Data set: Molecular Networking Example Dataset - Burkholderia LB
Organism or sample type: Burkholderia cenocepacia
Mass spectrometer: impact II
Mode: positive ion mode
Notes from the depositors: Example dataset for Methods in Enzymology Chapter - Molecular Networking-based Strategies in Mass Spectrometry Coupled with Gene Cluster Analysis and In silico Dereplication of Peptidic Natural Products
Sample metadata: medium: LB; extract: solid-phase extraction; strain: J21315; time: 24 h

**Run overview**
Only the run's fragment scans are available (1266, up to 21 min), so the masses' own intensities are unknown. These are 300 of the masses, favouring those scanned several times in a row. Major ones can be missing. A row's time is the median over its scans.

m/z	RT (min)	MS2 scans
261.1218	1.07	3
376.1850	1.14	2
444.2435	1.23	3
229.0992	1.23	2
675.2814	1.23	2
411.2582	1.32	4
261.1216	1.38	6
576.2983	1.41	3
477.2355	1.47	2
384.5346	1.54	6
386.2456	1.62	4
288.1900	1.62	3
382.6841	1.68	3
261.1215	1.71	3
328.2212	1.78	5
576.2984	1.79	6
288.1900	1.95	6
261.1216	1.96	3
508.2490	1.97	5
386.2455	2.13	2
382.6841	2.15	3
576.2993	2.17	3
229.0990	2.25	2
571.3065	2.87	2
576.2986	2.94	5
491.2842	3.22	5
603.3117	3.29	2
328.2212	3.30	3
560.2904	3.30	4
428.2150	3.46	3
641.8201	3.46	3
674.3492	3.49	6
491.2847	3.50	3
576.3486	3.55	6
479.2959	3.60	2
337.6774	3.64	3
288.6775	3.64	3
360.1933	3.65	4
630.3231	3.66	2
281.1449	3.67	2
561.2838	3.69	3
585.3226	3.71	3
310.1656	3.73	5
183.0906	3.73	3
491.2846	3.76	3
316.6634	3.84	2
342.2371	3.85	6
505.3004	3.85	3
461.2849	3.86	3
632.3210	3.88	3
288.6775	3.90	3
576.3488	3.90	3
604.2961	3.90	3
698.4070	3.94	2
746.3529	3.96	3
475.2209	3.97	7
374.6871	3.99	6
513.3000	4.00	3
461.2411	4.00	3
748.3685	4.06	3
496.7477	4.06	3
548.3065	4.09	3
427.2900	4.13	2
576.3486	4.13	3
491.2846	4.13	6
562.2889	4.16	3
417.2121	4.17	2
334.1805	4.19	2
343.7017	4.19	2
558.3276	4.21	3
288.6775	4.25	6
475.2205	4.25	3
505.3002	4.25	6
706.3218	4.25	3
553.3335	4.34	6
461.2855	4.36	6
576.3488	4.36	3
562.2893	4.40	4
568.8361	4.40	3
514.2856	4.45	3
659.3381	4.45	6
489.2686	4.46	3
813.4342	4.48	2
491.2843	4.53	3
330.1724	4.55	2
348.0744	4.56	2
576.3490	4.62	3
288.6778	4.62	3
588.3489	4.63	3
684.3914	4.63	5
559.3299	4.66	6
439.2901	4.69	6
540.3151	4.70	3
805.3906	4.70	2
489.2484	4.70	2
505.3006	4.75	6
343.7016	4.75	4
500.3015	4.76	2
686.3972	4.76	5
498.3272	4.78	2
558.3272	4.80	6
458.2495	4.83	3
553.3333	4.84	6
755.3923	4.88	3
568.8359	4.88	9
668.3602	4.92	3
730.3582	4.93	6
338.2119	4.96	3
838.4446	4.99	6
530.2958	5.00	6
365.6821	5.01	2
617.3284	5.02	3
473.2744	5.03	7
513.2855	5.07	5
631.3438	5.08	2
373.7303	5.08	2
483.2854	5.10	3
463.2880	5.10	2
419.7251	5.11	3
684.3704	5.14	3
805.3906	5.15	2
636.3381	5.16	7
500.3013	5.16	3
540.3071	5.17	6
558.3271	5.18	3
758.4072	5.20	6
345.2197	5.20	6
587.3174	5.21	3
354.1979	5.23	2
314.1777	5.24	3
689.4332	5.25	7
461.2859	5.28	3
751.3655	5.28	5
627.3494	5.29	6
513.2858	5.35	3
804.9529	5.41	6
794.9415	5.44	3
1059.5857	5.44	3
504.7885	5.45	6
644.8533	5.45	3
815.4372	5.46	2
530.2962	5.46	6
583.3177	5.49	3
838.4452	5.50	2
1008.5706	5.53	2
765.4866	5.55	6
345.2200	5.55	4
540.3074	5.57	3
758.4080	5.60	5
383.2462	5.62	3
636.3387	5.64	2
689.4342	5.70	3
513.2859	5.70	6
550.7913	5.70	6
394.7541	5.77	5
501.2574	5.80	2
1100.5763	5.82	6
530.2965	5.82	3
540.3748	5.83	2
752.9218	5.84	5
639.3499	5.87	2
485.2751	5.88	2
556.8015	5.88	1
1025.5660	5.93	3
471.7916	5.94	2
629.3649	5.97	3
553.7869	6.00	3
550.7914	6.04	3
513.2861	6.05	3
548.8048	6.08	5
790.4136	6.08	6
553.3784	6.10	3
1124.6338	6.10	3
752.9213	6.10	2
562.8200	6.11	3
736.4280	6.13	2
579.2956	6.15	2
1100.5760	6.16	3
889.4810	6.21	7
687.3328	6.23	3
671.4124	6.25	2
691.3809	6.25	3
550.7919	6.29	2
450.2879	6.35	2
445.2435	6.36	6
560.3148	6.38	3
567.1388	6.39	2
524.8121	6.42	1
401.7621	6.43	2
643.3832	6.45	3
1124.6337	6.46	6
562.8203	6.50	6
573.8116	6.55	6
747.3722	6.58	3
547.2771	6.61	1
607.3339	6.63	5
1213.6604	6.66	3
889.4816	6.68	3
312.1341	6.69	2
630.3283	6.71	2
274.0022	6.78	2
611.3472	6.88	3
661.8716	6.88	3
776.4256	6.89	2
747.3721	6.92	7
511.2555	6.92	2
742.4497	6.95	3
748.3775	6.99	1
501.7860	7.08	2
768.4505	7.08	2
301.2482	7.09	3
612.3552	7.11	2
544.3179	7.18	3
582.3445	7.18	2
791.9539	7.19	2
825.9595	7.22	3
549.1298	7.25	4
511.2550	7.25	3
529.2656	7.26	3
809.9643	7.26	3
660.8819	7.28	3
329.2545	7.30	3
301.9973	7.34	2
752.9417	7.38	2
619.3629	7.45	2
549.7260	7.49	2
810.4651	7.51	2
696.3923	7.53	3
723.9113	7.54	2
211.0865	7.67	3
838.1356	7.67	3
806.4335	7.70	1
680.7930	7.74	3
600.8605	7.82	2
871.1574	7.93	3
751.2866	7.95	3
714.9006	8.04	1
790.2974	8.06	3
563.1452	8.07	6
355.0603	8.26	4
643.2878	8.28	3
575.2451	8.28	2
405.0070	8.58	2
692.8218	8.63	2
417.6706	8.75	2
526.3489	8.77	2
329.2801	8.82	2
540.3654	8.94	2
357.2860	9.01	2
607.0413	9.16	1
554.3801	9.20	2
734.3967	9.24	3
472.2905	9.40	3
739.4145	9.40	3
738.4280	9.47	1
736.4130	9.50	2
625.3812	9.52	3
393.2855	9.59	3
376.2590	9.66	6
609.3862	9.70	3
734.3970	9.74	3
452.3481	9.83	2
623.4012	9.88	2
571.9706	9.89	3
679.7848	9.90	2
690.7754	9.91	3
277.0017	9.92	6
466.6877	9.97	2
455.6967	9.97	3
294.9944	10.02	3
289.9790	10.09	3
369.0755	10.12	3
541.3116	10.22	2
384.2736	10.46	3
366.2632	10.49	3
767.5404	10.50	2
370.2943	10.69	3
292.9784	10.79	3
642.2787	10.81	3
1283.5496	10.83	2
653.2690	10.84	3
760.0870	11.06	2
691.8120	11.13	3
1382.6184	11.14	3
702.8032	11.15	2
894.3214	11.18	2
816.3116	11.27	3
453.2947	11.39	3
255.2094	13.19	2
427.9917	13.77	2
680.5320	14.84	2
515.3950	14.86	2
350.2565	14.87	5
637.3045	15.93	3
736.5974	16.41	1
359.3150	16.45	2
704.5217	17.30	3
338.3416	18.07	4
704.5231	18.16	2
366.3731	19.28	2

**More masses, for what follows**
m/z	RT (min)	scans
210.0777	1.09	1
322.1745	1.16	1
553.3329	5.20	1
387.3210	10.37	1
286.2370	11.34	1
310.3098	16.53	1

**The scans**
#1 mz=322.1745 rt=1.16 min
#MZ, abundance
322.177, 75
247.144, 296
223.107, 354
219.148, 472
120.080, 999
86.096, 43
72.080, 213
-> Likely Val-Phe-Gly, CC(C)C(N)C(=O)NC(Cc1ccccc1)C(=O)NCC(=O)O or a close isomer (C16H23N3O4, [M+H]+).
Peak formulas, by exact mass: m/z 72.080 C4H10N+ | m/z 86.096 C5H12N+ | m/z 120.080 C8H10N+ | m/z 219.148 C13H19N2O+ | m/z 223.107 C11H15N2O3+ (loss of C5H9NO) | m/z 247.144 C14H19N2O2+ (loss of C2H5NO2) | m/z 322.177 C16H24N3O4+ precursor

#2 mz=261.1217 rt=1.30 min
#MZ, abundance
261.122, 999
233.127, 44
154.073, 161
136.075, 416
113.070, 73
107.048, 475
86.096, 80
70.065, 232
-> [M+H]+ of C14H16N2O3. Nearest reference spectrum cyclo(tyrosyl-prolyl), O=C1C(Cc2ccc(O)cc2)N=C(O)C2CCCN12; the fit is partial, so an isomer is as likely.
Peak formulas, by exact mass: m/z 70.065 C4H8N+ | m/z 107.048 C7H7O+ | m/z 113.070 C5H9N2O+ | m/z 136.075 C8H10NO+ | m/z 233.127 C13H17N2O2+ (loss of CO) | m/z 261.122 C14H17N2O3+ precursor

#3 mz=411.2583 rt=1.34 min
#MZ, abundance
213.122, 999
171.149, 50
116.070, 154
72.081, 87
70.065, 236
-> Likely CC(C)C(N)C(=O)NC(C(=O)N1CCCC1C(=O)N1CCCC1C(=O)O)C(C)C or a close isomer (C20H34N4O5, [M+H]+). Likely class: Polypeptides.
Peak formulas, by exact mass: m/z 70.065 C4H8N+ | m/z 72.081 C4H10N+ | m/z 116.070 C5H10NO2+ | m/z 171.149 C9H19N2O+ | m/z 213.122 C10H17N2O3+

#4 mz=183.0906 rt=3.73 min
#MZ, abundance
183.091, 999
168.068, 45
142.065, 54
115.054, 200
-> Harman, Cc1nccc2c1[nH]c1ccccc12; C12H10N2, [M+H]+. No standard was run. Likely class: Harmala alkaloids.
Peak formulas, by exact mass: m/z 115.054 C9H7+ (loss of C3H4N2) | m/z 142.065 C10H8N+ (loss of C2H3N) | m/z 183.091 C12H11N2+ precursor
Chance of each structure for C12H10N2 [M+H]+: Harman, Cc1nccc2c1[nH]c1ccccc12: 92% | other: 8%

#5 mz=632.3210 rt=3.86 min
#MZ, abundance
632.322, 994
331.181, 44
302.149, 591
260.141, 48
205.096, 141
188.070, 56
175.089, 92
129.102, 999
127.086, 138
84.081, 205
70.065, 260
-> Likely CSCCC(NC(=O)C(C)N)C(=O)NC(CCCCN)C(=O)N1CCCC1C(=O)NC(Cc1c[nH]c2ccccc12)C(=O)O or a close isomer (C30H45N7O6S, [M+H]+). Likely class: Polypeptides.
Peak formulas, by exact mass: m/z 70.065 C4H8N+ | m/z 84.081 C5H10N+ | m/z 127.086 C6H11N2O+ | m/z 129.102 C6H13N2O+ | m/z 175.089 C7H15N2OS+ | m/z 205.096 C11H13N2O2+ | m/z 632.322 C30H46N7O6S+ precursor

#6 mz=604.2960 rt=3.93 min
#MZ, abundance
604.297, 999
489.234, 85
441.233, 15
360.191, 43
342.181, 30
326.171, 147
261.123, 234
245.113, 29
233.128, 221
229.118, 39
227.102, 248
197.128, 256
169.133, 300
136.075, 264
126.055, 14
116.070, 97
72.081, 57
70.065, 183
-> Likely beta-casochemotide-1, CC(C)C(NC(=O)C1CCCN1C(=O)C(N)Cc1ccc(O)cc1)C(=O)NC(CCC(=O)O)C(=O)N1CCCC1C(=O)O or a close isomer (C29H41N5O9, [M+H]+). Likely class: Polypeptides.
Peak formulas, by exact mass: m/z 70.065 C4H8N+ | m/z 72.081 C4H10N+ | m/z 116.070 C5H10NO2+ | m/z 126.055 C6H8NO2+ | m/z 136.075 C8H10NO+ | m/z 169.133 C9H17N2O+ | m/z 197.128 C10H17N2O2+ | m/z 227.102 C10H15N2O4+ | m/z 229.118 C10H17N2O4+ | m/z 233.128 C13H17N2O2+ | m/z 245.113 C10H17N2O5+ | m/z 261.123 C14H17N2O3+ | m/z 326.171 C15H24N3O5+ | m/z 342.181 C19H24N3O3+ | m/z 489.234 C24H33N4O7+ | m/z 604.297 C29H42N5O9+ precursor

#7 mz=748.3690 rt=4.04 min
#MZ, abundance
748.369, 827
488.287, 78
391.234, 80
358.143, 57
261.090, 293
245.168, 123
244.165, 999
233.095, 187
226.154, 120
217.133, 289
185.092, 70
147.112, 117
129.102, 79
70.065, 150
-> Likely CSCCC(NC(=O)C(N)CCC(=O)O)C(=O)N1CCCC1C(=O)NC(Cc1ccccc1)C(=O)N1CCCC1C(=O)NC(CCCCN)C(=O)O or a close isomer (C35H53N7O9S, [M+H]+).
Peak formulas, by exact mass: m/z 70.065 C4H8N+ | m/z 129.102 C6H13N2O+ | m/z 147.112 C6H15N2O2+ | m/z 185.092 C8H13N2O3+ | m/z 217.133 C13H17N2O+ | m/z 226.154 C11H20N3O2+ | m/z 244.165 C11H22N3O3+ | m/z 748.369 C35H54N7O9S+ precursor

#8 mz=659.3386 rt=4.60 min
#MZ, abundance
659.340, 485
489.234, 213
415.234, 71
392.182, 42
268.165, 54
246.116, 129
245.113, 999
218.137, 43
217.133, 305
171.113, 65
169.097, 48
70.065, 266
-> Likely CC(NC(=O)C(N)C(C)C)C(=O)N1CCCC1C(=O)NC(Cc1ccccc1)C(=O)N1CCCC1C(=O)NC(CCC(=O)O)C(=O)O or a close isomer (C32H46N6O9, [M+H]+). Likely class: Carboxylic acids and derivatives.
Peak formulas, by exact mass: m/z 70.065 C4H8N+ | m/z 169.097 C8H13N2O2+ | m/z 171.113 C8H15N2O2+ | m/z 217.133 C13H17N2O+ | m/z 268.165 C13H22N3O3+ | m/z 659.340 C32H47N6O9+ precursor

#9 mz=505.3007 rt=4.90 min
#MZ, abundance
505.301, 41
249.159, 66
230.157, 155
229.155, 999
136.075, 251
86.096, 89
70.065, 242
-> Tentatively CCC(C)C(NC(=O)C1CCCN1C(=O)C(NC(=O)C(N)Cc1ccc(O)cc1)C(C)CC)C(=O)O or a related isomer (C26H40N4O6, [M+H]+).
Peak formulas, by exact mass: m/z 70.065 C4H8N+ | m/z 86.096 C5H12N+ | m/z 136.075 C8H10NO+ | m/z 229.155 C11H21N2O3+ | m/z 249.159 C14H21N2O2+ | m/z 505.301 C26H41N4O6+ precursor

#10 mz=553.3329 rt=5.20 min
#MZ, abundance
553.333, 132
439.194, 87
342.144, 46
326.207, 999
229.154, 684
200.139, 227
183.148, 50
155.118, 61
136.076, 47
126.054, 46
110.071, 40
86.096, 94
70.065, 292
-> Tentatively CCC(C)C(NC(=O)C(N)CC(N)=O)C(=O)N1CCCC1C(=O)N1CCCC1C(=O)NC(CC(C)C)C(=O)O or a related isomer (C26H44N6O7, [M+H]+). This scan alone may not settle the call.
Peak formulas, by exact mass: m/z 70.065 C4H8N+ | m/z 86.096 C5H12N+ | m/z 110.071 C5H8N3+ | m/z 126.054 C6H8NO2+ | m/z 136.076 C8H10NO+ | m/z 155.118 C8H15N2O+ | m/z 183.148 C10H19N2O+ | m/z 200.139 C9H18N3O2+ | m/z 229.154 C11H21N2O3+ | m/z 326.207 C16H28N3O4+ | m/z 439.194 C18H27N6O7+ | m/z 553.333 C26H45N6O7+ precursor

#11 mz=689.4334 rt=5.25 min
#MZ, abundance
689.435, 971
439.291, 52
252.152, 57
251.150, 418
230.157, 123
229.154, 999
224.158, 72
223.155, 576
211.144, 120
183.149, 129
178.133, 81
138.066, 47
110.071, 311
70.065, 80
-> Tentatively CC(C)CC(NC(=O)C1CCCN1C(=O)C(CC(C)C)NC(=O)C1CCCN1C(=O)C(CC(C)C)NC(=O)C(N)Cc1cnc[nH]1)C(=O)O or a related isomer (C34H56N8O7, [M+H]+).
Peak formulas, by exact mass: m/z 70.065 C4H8N+ | m/z 110.071 C5H8N3+ | m/z 138.066 C6H8N3O+ | m/z 178.133 C10H16N3+ | m/z 183.149 C10H19N2O+ | m/z 211.144 C11H19N2O2+ | m/z 229.154 C11H21N2O3+ | m/z 689.435 C34H57N8O7+ precursor
Chance of each structure for C34H56N8O7 [M+H]+: CC(C)CC(NC(=O)C1CCCN1C(=O)C(CC(C)C)NC(=O)C1CCCN1C(=O)C(CC(C)C)NC(=O)C(N)Cc1cnc[nH]1)C(=O)O: 31% | CC(C)CC(N)C(=O)NC(Cc1cnc[nH]1)C(=O)NC(CC(C)C)C(=O)N1CCCC1C(=O)NC(CC(C)C)C(=O)N1CCCC1C(=O)O: 4% | other: 65%

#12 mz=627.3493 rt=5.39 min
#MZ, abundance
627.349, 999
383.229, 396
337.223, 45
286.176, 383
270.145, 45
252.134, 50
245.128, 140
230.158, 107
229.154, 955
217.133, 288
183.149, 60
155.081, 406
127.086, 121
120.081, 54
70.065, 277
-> Likely Isoleucine, L-prolyl-phenylalanyl-prolylglycyl-prolyl-, CCC(C)C(NC(=O)C1CCCN1C(=O)CNC(=O)C1CCCN1C(=O)C(Cc1ccccc1)NC(=O)C1CCCN1)C(=O)O or a close isomer (C32H46N6O7, [M+H]+). Likely class: Polypeptides.
Peak formulas, by exact mass: m/z 70.065 C4H8N+ | m/z 120.081 C8H10N+ | m/z 127.086 C6H11N2O+ | m/z 155.081 C7H11N2O2+ | m/z 183.149 C10H19N2O+ | m/z 217.133 C13H17N2O+ | m/z 229.154 C11H21N2O3+ | m/z 245.128 C14H17N2O2+ | m/z 252.134 C12H18N3O3+ | m/z 270.145 C12H20N3O4+ | m/z 286.176 C13H24N3O4+ | m/z 627.349 C32H47N6O7+ precursor

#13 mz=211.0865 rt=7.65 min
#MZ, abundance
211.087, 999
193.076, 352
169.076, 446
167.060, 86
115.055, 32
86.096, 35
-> [M+H]+ of C13H10N2O; best candidate, uncertain: 1-acetyl beta carboline, CC(=O)c1nccc2c1[nH]c1ccccc12.
Peak formulas, by exact mass: m/z 115.055 C9H7+ (loss of C4H4N2O) | m/z 167.060 C11H7N2+ (loss of C2H4O) | m/z 169.076 C11H9N2+ (loss of C2H2O) | m/z 193.076 C13H9N2+ (loss of H2O) | m/z 211.087 C13H11N2O+ precursor
Chance of each structure for C13H10N2O [M+H]+: 1-acetyl beta carboline, CC(=O)c1nccc2c1[nH]c1ccccc12: 57% | 1-(9H-pyrido[3,4-b]indol-3-yl)ethanone, CC(=O)c1cc2c(cn1)[nH]c1ccccc12: 4% | other: 39%

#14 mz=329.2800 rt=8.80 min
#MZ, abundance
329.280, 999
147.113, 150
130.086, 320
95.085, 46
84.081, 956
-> Tentatively Lauroyl Lysine, CCCCCCCCCCCC(=O)NCCCCC(N)C(=O)O or a related isomer (C18H36N2O3, [M+H]+).
Peak formulas, by exact mass: m/z 84.081 C5H10N+ | m/z 95.085 C7H11+ | m/z 130.086 C6H12NO2+ | m/z 147.113 C6H15N2O2+ | m/z 329.280 C18H37N2O3+ precursor

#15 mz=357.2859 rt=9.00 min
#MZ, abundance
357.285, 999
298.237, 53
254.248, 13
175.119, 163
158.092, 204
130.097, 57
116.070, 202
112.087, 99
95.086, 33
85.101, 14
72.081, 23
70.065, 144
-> Formula C18H36N4O3, ion [M+H]+. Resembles Arg-C12:0 (CCCCCCCCCCCC(=O)NC(CCCN=C(N)N)C(=O)O) but not peak for peak; possibly an isomer. Chain, branch and double-bond positions are not determined.
Peak formulas, by exact mass: m/z 70.065 C4H8N+ | m/z 72.081 C4H10N+ | m/z 85.101 C6H13+ | m/z 95.086 C7H11+ | m/z 112.087 C5H10N3+ | m/z 116.070 C5H10NO2+ | m/z 130.097 C5H12N3O+ | m/z 158.092 C6H12N3O2+ | m/z 175.119 C6H15N4O2+ | m/z 254.248 C16H32NO+ | m/z 298.237 C17H32NO3+ (loss of CH5N3) | m/z 357.285 C18H37N4O3+ precursor

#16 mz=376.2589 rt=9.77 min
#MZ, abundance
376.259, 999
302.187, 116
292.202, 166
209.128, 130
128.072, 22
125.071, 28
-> Likely CC(C)(C)C(=O)Nc1cc(NC(=O)C(C)(C)C)cc(NC(=O)C(C)(C)C)c1 (C21H33N3O3, [M+H]+). Likely class: Benzene and substituted derivatives.
Peak formulas, by exact mass: m/z 125.071 C6H9N2O+ | m/z 128.072 C6H10NO2+ | m/z 209.128 C11H17N2O2+ | m/z 292.202 C16H26N3O2+ (loss of C5H8O) | m/z 302.187 C17H24N3O2+ (loss of C4H10O) | m/z 376.259 C21H34N3O3+ precursor
Chance of each structure for C21H33N3O3 [M+H]+: CC(C)(C)C(=O)Nc1cc(NC(=O)C(C)(C)C)cc(NC(=O)C(C)(C)C)c1: 72% | other: 28%

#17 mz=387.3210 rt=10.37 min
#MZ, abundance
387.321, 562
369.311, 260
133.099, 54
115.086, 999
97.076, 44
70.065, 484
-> Tentatively 3-hydroxyhexadecanoyl ornithine, CCCCCCCCCCCCCC(O)CC(=O)NC(CCCN)C(=O)O or a related isomer (C21H42N2O4, [M+H]+).
Peak formulas, by exact mass: m/z 70.065 C4H8N+ | m/z 97.076 C5H9N2+ | m/z 115.086 C5H11N2O+ | m/z 133.099 C5H13N2O2+ | m/z 369.311 C21H41N2O3+ (loss of H2O) | m/z 387.321 C21H43N2O4+ precursor

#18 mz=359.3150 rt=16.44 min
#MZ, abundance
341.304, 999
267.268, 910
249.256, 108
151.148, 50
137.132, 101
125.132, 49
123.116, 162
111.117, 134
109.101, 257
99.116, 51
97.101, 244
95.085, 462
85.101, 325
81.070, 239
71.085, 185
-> Level 3: C21H42O4 | [M+H]+ | MG 18:0 or isomer.
Peak formulas, by exact mass: m/z 71.085 C5H11+ | m/z 81.070 C6H9+ | m/z 85.101 C6H13+ | m/z 95.085 C7H11+ | m/z 97.101 C7H13+ | m/z 99.116 C7H15+ | m/z 109.101 C8H13+ | m/z 111.117 C8H15+ | m/z 123.116 C9H15+ | m/z 125.132 C9H17+ | m/z 137.132 C10H17+ | m/z 151.148 C11H19+ | m/z 249.256 C18H33+ | m/z 267.268 C18H35O+ (loss of C3H8O3) | m/z 341.304 C21H41O3+ (loss of H2O)

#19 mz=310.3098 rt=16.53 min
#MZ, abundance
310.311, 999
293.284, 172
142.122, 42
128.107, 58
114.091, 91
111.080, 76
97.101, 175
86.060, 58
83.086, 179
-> Tentatively the lipid FA 20:1 amide (C20H39NO, [M+H]+).
Peak formulas, by exact mass: m/z 83.086 C6H11+ | m/z 86.060 C4H8NO+ | m/z 97.101 C7H13+ | m/z 111.080 C7H11O+ | m/z 114.091 C6H12NO+ | m/z 128.107 C7H14NO+ | m/z 142.122 C8H16NO+ | m/z 293.284 C20H37O+ (loss of NH3) | m/z 310.311 C20H40NO+ precursor

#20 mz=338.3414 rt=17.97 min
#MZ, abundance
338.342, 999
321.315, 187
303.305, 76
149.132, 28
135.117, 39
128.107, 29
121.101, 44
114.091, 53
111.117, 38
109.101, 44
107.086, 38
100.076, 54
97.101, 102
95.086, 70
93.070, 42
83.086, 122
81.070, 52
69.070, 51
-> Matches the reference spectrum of FA 22:1 amide: C22H43NO, ion [M+H]+.
Peak formulas, by exact mass: m/z 69.070 C5H9+ | m/z 81.070 C6H9+ | m/z 83.086 C6H11+ | m/z 93.070 C7H9+ | m/z 95.086 C7H11+ | m/z 97.101 C7H13+ | m/z 100.076 C5H10NO+ | m/z 107.086 C8H11+ | m/z 109.101 C8H13+ | m/z 111.117 C8H15+ | m/z 114.091 C6H12NO+ | m/z 121.101 C9H13+ | m/z 128.107 C7H14NO+ | m/z 135.117 C10H15+ | m/z 149.132 C11H17+ | m/z 303.305 C22H39+ (loss of H2O + NH3) | m/z 321.315 C22H41O+ (loss of NH3) | m/z 338.342 C22H44NO+ precursor

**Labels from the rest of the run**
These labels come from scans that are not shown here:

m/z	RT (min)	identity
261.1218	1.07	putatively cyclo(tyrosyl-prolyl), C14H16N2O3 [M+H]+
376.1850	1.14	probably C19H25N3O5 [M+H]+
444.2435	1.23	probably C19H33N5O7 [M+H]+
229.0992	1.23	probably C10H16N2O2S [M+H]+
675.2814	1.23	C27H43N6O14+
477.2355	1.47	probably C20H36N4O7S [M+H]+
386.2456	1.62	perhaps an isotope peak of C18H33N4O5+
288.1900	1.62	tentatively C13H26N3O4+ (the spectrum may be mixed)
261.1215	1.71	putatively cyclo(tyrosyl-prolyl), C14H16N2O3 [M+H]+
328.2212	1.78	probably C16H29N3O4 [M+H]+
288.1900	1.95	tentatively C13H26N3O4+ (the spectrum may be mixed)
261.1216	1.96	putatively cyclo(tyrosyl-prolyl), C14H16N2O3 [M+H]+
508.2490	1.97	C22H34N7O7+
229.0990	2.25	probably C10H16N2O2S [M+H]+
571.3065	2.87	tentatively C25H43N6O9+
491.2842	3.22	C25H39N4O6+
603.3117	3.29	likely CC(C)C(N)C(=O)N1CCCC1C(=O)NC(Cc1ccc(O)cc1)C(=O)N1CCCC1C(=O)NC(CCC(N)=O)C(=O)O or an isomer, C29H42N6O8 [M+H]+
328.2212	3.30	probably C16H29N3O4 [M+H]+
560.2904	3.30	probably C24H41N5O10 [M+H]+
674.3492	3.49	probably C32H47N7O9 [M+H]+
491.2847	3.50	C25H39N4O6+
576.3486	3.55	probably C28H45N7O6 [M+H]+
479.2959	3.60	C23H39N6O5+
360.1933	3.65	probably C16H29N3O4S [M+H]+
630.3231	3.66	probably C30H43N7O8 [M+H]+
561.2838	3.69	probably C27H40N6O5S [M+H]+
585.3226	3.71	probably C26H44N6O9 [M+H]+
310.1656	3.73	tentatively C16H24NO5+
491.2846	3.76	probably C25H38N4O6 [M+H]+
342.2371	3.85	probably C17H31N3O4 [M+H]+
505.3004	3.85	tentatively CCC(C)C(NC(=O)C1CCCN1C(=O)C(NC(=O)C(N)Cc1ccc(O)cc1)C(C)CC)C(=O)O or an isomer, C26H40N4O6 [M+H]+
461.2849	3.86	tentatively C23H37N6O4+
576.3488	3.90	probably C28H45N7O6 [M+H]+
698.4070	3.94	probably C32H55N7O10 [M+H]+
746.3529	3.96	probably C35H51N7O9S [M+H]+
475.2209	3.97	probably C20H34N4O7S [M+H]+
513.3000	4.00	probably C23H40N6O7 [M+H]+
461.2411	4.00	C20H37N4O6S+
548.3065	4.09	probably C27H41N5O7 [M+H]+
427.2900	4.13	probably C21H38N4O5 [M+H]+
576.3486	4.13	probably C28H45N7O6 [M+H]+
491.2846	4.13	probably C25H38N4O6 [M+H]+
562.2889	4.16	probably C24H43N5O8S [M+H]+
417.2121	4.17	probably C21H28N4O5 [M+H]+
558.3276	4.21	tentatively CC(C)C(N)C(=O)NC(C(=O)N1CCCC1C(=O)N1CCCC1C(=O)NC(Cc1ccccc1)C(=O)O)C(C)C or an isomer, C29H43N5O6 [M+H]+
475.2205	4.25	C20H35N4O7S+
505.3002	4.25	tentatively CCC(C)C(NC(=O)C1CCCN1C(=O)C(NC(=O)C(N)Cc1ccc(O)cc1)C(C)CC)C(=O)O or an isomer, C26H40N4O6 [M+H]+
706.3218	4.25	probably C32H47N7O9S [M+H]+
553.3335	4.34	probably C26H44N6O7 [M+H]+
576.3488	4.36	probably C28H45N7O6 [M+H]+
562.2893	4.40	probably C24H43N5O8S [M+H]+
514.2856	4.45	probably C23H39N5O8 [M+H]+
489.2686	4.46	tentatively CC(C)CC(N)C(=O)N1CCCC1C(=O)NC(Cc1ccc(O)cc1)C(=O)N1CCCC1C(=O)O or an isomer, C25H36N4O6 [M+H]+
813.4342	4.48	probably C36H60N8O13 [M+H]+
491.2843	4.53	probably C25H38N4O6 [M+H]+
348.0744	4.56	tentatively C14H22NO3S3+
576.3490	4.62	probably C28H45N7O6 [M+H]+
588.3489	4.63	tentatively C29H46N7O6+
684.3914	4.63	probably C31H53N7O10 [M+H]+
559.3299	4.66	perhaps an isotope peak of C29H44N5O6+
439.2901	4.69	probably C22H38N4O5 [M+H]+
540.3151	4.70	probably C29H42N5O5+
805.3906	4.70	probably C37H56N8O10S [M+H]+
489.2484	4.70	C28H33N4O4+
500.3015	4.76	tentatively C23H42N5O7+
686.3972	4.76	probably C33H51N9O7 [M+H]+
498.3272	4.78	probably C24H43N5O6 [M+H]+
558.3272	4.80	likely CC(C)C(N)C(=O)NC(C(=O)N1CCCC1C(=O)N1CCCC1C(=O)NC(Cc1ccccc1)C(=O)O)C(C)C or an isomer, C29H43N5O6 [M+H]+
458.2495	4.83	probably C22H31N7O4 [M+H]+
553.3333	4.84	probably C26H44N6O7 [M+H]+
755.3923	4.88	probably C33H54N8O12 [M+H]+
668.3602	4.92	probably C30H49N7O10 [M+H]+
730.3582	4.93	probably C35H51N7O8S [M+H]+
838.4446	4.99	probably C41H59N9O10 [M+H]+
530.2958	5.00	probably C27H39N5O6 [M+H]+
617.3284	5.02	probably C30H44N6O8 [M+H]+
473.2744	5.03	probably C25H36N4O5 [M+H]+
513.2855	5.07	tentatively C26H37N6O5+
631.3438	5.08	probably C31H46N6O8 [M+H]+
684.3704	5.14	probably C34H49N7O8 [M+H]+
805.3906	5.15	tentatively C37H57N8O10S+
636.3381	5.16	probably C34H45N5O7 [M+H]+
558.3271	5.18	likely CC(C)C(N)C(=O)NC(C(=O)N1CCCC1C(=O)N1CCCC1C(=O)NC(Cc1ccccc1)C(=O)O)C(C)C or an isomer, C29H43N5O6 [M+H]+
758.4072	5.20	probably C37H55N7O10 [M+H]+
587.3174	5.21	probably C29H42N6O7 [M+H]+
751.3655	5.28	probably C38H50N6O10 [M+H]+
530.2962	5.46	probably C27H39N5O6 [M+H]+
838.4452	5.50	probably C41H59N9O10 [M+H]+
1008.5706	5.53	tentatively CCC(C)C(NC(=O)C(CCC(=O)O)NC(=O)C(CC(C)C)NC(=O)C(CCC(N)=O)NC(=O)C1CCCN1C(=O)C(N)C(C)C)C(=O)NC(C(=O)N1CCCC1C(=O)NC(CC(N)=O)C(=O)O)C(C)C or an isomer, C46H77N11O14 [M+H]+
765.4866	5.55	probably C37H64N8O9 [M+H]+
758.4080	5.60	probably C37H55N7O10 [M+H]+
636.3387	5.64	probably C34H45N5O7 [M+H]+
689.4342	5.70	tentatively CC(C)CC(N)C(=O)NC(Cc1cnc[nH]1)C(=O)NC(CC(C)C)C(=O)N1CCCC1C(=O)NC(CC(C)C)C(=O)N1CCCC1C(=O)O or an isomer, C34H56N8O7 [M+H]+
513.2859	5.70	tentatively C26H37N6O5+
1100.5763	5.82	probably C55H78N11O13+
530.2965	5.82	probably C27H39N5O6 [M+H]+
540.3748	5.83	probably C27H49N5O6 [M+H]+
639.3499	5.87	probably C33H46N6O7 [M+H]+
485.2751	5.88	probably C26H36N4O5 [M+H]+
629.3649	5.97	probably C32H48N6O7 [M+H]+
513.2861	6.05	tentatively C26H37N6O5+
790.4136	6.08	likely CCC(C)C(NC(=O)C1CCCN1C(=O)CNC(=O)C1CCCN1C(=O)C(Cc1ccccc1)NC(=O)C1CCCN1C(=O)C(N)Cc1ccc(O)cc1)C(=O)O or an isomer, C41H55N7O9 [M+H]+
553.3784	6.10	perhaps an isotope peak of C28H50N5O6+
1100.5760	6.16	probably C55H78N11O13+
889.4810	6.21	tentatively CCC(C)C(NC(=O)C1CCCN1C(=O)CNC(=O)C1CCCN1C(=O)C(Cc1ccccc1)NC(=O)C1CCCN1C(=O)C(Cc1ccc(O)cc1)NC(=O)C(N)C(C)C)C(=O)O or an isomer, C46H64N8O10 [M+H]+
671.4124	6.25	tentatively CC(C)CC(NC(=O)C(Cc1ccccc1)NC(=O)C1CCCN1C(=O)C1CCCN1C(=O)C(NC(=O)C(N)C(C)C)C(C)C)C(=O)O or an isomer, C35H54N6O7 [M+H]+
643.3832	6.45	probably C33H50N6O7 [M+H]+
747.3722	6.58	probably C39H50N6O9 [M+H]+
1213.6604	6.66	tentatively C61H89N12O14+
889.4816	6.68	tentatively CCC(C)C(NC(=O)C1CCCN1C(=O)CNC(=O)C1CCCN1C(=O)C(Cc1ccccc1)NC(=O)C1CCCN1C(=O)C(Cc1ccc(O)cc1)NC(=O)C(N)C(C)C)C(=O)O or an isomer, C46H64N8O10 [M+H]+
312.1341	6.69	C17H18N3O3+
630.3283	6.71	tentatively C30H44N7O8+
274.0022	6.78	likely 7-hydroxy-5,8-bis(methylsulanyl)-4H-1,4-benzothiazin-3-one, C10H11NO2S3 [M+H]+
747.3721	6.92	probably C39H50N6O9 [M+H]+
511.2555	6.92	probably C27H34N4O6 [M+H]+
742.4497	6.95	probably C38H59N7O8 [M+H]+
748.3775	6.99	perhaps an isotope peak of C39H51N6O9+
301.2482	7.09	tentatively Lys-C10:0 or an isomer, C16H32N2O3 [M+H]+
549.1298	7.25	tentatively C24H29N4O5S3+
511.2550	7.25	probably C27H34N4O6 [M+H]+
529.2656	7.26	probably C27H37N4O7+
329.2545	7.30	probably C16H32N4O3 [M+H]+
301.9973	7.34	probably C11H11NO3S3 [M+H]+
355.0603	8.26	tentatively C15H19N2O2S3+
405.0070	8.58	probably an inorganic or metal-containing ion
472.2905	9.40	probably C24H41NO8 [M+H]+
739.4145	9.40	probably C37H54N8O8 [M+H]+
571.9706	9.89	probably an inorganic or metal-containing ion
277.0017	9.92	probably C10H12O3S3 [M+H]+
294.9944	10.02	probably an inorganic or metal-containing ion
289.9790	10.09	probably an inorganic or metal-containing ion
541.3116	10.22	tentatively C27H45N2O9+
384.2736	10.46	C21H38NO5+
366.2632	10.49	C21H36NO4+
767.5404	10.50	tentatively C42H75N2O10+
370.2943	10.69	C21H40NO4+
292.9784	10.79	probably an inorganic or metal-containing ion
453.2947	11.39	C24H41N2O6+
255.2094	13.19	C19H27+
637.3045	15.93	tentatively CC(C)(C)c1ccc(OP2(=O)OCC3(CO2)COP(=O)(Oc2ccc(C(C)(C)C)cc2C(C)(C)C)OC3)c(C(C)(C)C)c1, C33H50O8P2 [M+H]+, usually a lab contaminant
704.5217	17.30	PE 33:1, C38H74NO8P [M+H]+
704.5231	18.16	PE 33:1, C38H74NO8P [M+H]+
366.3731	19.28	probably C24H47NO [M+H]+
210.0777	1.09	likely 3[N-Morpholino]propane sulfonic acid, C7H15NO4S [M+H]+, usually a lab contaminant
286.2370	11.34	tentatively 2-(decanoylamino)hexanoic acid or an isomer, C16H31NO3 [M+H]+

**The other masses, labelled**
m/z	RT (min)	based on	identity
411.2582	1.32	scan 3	likely CC(C)C(N)C(=O)NC(C(=O)N1CCCC1C(=O)N1CCCC1C(=O)O)C(C)C or an isomer, C20H34N4O5 [M+H]+
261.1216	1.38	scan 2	tentatively cyclo(tyrosyl-prolyl) or an isomer, C14H16N2O3 [M+H]+
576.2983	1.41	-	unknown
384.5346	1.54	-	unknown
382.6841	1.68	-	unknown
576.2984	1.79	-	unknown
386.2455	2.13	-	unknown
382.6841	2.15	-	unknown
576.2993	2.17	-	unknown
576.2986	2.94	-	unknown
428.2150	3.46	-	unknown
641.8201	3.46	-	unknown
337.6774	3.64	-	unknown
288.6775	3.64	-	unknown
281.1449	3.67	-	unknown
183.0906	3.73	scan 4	Harman, C12H10N2 [M+H]+
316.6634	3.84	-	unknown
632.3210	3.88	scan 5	likely CSCCC(NC(=O)C(C)N)C(=O)NC(CCCCN)C(=O)N1CCCC1C(=O)NC(Cc1c[nH]c2ccccc12)C(=O)O or an isomer, C30H45N7O6S [M+H]+
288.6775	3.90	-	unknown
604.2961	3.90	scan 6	likely beta-casochemotide-1 or an isomer, C29H41N5O9 [M+H]+
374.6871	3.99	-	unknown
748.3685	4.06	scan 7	likely CSCCC(NC(=O)C(N)CCC(=O)O)C(=O)N1CCCC1C(=O)NC(Cc1ccccc1)C(=O)N1CCCC1C(=O)NC(CCCCN)C(=O)O or an isomer, C35H53N7O9S [M+H]+
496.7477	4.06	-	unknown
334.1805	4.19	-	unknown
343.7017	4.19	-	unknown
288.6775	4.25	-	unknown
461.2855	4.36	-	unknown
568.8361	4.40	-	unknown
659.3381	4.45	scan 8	likely CC(NC(=O)C(N)C(C)C)C(=O)N1CCCC1C(=O)NC(Cc1ccccc1)C(=O)N1CCCC1C(=O)NC(CCC(=O)O)C(=O)O or an isomer, C32H46N6O9 [M+H]+
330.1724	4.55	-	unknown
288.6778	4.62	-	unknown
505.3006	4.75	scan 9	tentatively CCC(C)C(NC(=O)C1CCCN1C(=O)C(NC(=O)C(N)Cc1ccc(O)cc1)C(C)CC)C(=O)O or an isomer, C26H40N4O6 [M+H]+
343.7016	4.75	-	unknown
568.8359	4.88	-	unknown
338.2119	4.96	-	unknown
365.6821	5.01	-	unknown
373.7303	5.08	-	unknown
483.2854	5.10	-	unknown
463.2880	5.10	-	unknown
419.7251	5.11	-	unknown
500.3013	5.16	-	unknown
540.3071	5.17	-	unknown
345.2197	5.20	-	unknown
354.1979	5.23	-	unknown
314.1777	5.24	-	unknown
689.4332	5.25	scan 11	tentatively CC(C)CC(NC(=O)C1CCCN1C(=O)C(CC(C)C)NC(=O)C1CCCN1C(=O)C(CC(C)C)NC(=O)C(N)Cc1cnc[nH]1)C(=O)O or an isomer, C34H56N8O7 [M+H]+
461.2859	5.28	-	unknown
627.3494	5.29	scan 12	likely Isoleucine, L-prolyl-phenylalanyl-prolylglycyl-prolyl- or an isomer, C32H46N6O7 [M+H]+
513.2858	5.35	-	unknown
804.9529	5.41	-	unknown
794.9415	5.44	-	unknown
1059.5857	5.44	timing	probably [2M+H]+ of the molecule that gives 530.2962 (C27H39N5O6)
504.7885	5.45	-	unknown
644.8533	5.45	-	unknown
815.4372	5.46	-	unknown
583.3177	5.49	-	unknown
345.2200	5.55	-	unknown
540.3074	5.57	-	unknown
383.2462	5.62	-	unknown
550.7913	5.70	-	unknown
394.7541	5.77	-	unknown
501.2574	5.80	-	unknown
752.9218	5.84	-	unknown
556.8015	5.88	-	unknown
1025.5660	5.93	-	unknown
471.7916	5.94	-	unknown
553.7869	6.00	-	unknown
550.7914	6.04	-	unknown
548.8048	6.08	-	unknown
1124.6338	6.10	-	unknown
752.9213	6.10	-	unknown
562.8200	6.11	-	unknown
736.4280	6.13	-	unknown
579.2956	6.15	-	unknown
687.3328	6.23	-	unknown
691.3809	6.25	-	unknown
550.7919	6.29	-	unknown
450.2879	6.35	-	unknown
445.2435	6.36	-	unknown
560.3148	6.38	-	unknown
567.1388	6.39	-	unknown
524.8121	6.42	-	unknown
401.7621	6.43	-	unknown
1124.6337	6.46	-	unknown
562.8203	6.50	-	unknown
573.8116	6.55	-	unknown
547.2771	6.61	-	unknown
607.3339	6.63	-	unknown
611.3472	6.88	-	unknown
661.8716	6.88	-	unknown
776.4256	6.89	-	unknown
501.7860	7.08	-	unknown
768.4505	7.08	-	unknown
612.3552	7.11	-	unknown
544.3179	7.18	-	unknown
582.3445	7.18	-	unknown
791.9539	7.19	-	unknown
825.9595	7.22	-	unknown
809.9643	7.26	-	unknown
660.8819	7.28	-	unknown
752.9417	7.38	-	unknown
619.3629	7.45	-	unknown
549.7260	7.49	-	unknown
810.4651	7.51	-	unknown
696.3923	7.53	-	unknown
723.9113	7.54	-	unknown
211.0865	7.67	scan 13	tentatively 1-acetyl beta carboline, C13H10N2O [M+H]+
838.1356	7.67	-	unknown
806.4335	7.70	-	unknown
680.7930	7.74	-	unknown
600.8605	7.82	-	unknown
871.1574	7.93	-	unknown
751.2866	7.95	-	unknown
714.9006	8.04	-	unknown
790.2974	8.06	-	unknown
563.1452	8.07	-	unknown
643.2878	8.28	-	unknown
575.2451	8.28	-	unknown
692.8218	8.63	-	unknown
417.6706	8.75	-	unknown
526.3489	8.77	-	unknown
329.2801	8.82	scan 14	tentatively Lauroyl Lysine or an isomer, C18H36N2O3 [M+H]+
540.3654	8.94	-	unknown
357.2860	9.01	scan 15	tentatively Arg-C12:0 or an isomer, C18H36N4O3 [M+H]+
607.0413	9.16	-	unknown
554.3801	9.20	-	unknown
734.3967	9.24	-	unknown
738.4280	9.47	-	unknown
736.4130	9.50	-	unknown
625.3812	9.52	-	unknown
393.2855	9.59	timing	probably [M+NH4]+ of the molecule that gives 376.2590 (C21H33N3O3), usually a lab contaminant
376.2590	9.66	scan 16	likely CC(C)(C)C(=O)Nc1cc(NC(=O)C(C)(C)C)cc(NC(=O)C(C)(C)C)c1, C21H33N3O3 [M+H]+, usually a lab contaminant
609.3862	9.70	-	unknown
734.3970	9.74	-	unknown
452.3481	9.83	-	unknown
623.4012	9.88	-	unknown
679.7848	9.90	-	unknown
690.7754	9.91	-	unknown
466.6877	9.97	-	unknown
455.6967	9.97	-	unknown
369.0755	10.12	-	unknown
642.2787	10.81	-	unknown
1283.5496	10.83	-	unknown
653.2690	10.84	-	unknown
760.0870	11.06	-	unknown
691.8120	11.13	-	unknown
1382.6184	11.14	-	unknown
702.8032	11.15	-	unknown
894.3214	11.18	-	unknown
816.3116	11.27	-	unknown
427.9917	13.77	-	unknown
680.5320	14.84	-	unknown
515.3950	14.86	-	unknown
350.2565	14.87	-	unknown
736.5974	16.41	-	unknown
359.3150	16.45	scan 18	tentatively MG 18:0 or an isomer, C21H42O4 [M+H]+
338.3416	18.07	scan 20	putatively FA 22:1 amide, C22H43NO [M+H]+, usually a lab contaminant
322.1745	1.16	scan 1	likely Val-Phe-Gly or an isomer, C16H23N3O4 [M+H]+
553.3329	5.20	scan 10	tentatively CCC(C)C(NC(=O)C(N)CC(N)=O)C(=O)N1CCCC1C(=O)N1CCCC1C(=O)NC(CC(C)C)C(=O)O or an isomer, C26H44N6O7 [M+H]+
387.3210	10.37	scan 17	tentatively 3-hydroxyhexadecanoyl ornithine or an isomer, C21H42N2O4 [M+H]+
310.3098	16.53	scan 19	tentatively FA 20:1 amide, C20H39NO [M+H]+

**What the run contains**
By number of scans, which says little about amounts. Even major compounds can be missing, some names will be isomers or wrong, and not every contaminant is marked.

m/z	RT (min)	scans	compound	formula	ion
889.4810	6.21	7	tentatively CCC(C)C(NC(=O)C1CCCN1C(=O)CNC(=O)C1CCCN1C(=O)C(Cc1ccccc1)NC(=O)C1CCCN1C(=O)C(Cc1ccc(O)cc1)NC(=O)C(N)C(C)C)C(=O)O or an isomer	C46H64N8O10	[M+H]+
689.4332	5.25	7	tentatively CC(C)CC(NC(=O)C1CCCN1C(=O)C(CC(C)C)NC(=O)C1CCCN1C(=O)C(CC(C)C)NC(=O)C(N)Cc1cnc[nH]1)C(=O)O or an isomer	C34H56N8O7	[M+H]+
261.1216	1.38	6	tentatively cyclo(tyrosyl-prolyl) or an isomer	C14H16N2O3	[M+H]+
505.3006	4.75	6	tentatively CCC(C)C(NC(=O)C1CCCN1C(=O)C(NC(=O)C(N)Cc1ccc(O)cc1)C(C)CC)C(=O)O or an isomer	C26H40N4O6	[M+H]+
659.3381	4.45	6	likely CC(NC(=O)C(N)C(C)C)C(=O)N1CCCC1C(=O)NC(Cc1ccccc1)C(=O)N1CCCC1C(=O)NC(CCC(=O)O)C(=O)O or an isomer	C32H46N6O9	[M+H]+
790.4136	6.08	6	likely CCC(C)C(NC(=O)C1CCCN1C(=O)CNC(=O)C1CCCN1C(=O)C(Cc1ccccc1)NC(=O)C1CCCN1C(=O)C(N)Cc1ccc(O)cc1)C(=O)O or an isomer	C41H55N7O9	[M+H]+
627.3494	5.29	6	likely Isoleucine, L-prolyl-phenylalanyl-prolylglycyl-prolyl- or an isomer	C32H46N6O7	[M+H]+
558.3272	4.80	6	likely CC(C)C(N)C(=O)NC(C(=O)N1CCCC1C(=O)N1CCCC1C(=O)NC(Cc1ccccc1)C(=O)O)C(C)C or an isomer	C29H43N5O6	[M+H]+
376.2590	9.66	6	likely CC(C)(C)C(=O)Nc1cc(NC(=O)C(C)(C)C)cc(NC(=O)C(C)(C)C)c1, usually a lab contaminant	C21H33N3O3	[M+H]+
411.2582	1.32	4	likely CC(C)C(N)C(=O)NC(C(=O)N1CCCC1C(=O)N1CCCC1C(=O)O)C(C)C or an isomer	C20H34N4O5	[M+H]+
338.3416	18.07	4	putatively FA 22:1 amide, usually a lab contaminant	C22H43NO	[M+H]+
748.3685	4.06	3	likely CSCCC(NC(=O)C(N)CCC(=O)O)C(=O)N1CCCC1C(=O)NC(Cc1ccccc1)C(=O)N1CCCC1C(=O)NC(CCCCN)C(=O)O or an isomer	C35H53N7O9S	[M+H]+
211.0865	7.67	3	tentatively 1-acetyl beta carboline	C13H10N2O	[M+H]+
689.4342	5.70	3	tentatively CC(C)CC(N)C(=O)NC(Cc1cnc[nH]1)C(=O)NC(CC(C)C)C(=O)N1CCCC1C(=O)NC(CC(C)C)C(=O)N1CCCC1C(=O)O or an isomer	C34H56N8O7	[M+H]+
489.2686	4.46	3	tentatively CC(C)CC(N)C(=O)N1CCCC1C(=O)NC(Cc1ccc(O)cc1)C(=O)N1CCCC1C(=O)O or an isomer	C25H36N4O6	[M+H]+
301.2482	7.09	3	tentatively Lys-C10:0 or an isomer	C16H32N2O3	[M+H]+
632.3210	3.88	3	likely CSCCC(NC(=O)C(C)N)C(=O)NC(CCCCN)C(=O)N1CCCC1C(=O)NC(Cc1c[nH]c2ccccc12)C(=O)O or an isomer	C30H45N7O6S	[M+H]+
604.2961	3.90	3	likely beta-casochemotide-1 or an isomer	C29H41N5O9	[M+H]+
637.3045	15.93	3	tentatively CC(C)(C)c1ccc(OP2(=O)OCC3(CO2)COP(=O)(Oc2ccc(C(C)(C)C)cc2C(C)(C)C)OC3)c(C(C)(C)C)c1, usually a lab contaminant	C33H50O8P2	[M+H]+
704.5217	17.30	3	PE 33:1	C38H74NO8P	[M+H]+
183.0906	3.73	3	Harman	C12H10N2	[M+H]+
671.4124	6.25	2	tentatively CC(C)CC(NC(=O)C(Cc1ccccc1)NC(=O)C1CCCN1C(=O)C1CCCN1C(=O)C(NC(=O)C(N)C(C)C)C(C)C)C(=O)O or an isomer	C35H54N6O7	[M+H]+
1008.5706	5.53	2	tentatively CCC(C)C(NC(=O)C(CCC(=O)O)NC(=O)C(CC(C)C)NC(=O)C(CCC(N)=O)NC(=O)C1CCCN1C(=O)C(N)C(C)C)C(=O)NC(C(=O)N1CCCC1C(=O)NC(CC(N)=O)C(=O)O)C(C)C or an isomer	C46H77N11O14	[M+H]+
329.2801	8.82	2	tentatively Lauroyl Lysine or an isomer	C18H36N2O3	[M+H]+
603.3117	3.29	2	likely CC(C)C(N)C(=O)N1CCCC1C(=O)NC(Cc1ccc(O)cc1)C(=O)N1CCCC1C(=O)NC(CCC(N)=O)C(=O)O or an isomer	C29H42N6O8	[M+H]+
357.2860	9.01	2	tentatively Arg-C12:0 or an isomer	C18H36N4O3	[M+H]+
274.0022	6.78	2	likely 7-hydroxy-5,8-bis(methylsulanyl)-4H-1,4-benzothiazin-3-one	C10H11NO2S3	[M+H]+
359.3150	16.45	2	tentatively MG 18:0 or an isomer	C21H42O4	[M+H]+
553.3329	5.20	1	tentatively CCC(C)C(NC(=O)C(N)CC(N)=O)C(=O)N1CCCC1C(=O)N1CCCC1C(=O)NC(CC(C)C)C(=O)O or an isomer	C26H44N6O7	[M+H]+
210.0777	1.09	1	likely 3[N-Morpholino]propane sulfonic acid, usually a lab contaminant	C7H15NO4S	[M+H]+
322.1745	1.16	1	likely Val-Phe-Gly or an isomer	C16H23N3O4	[M+H]+
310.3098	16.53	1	tentatively FA 20:1 amide	C20H39NO	[M+H]+
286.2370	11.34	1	tentatively 2-(decanoylamino)hexanoic acid or an isomer	C16H31NO3	[M+H]+
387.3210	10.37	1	tentatively 3-hydroxyhexadecanoyl ornithine or an isomer	C21H42N2O4	[M+H]+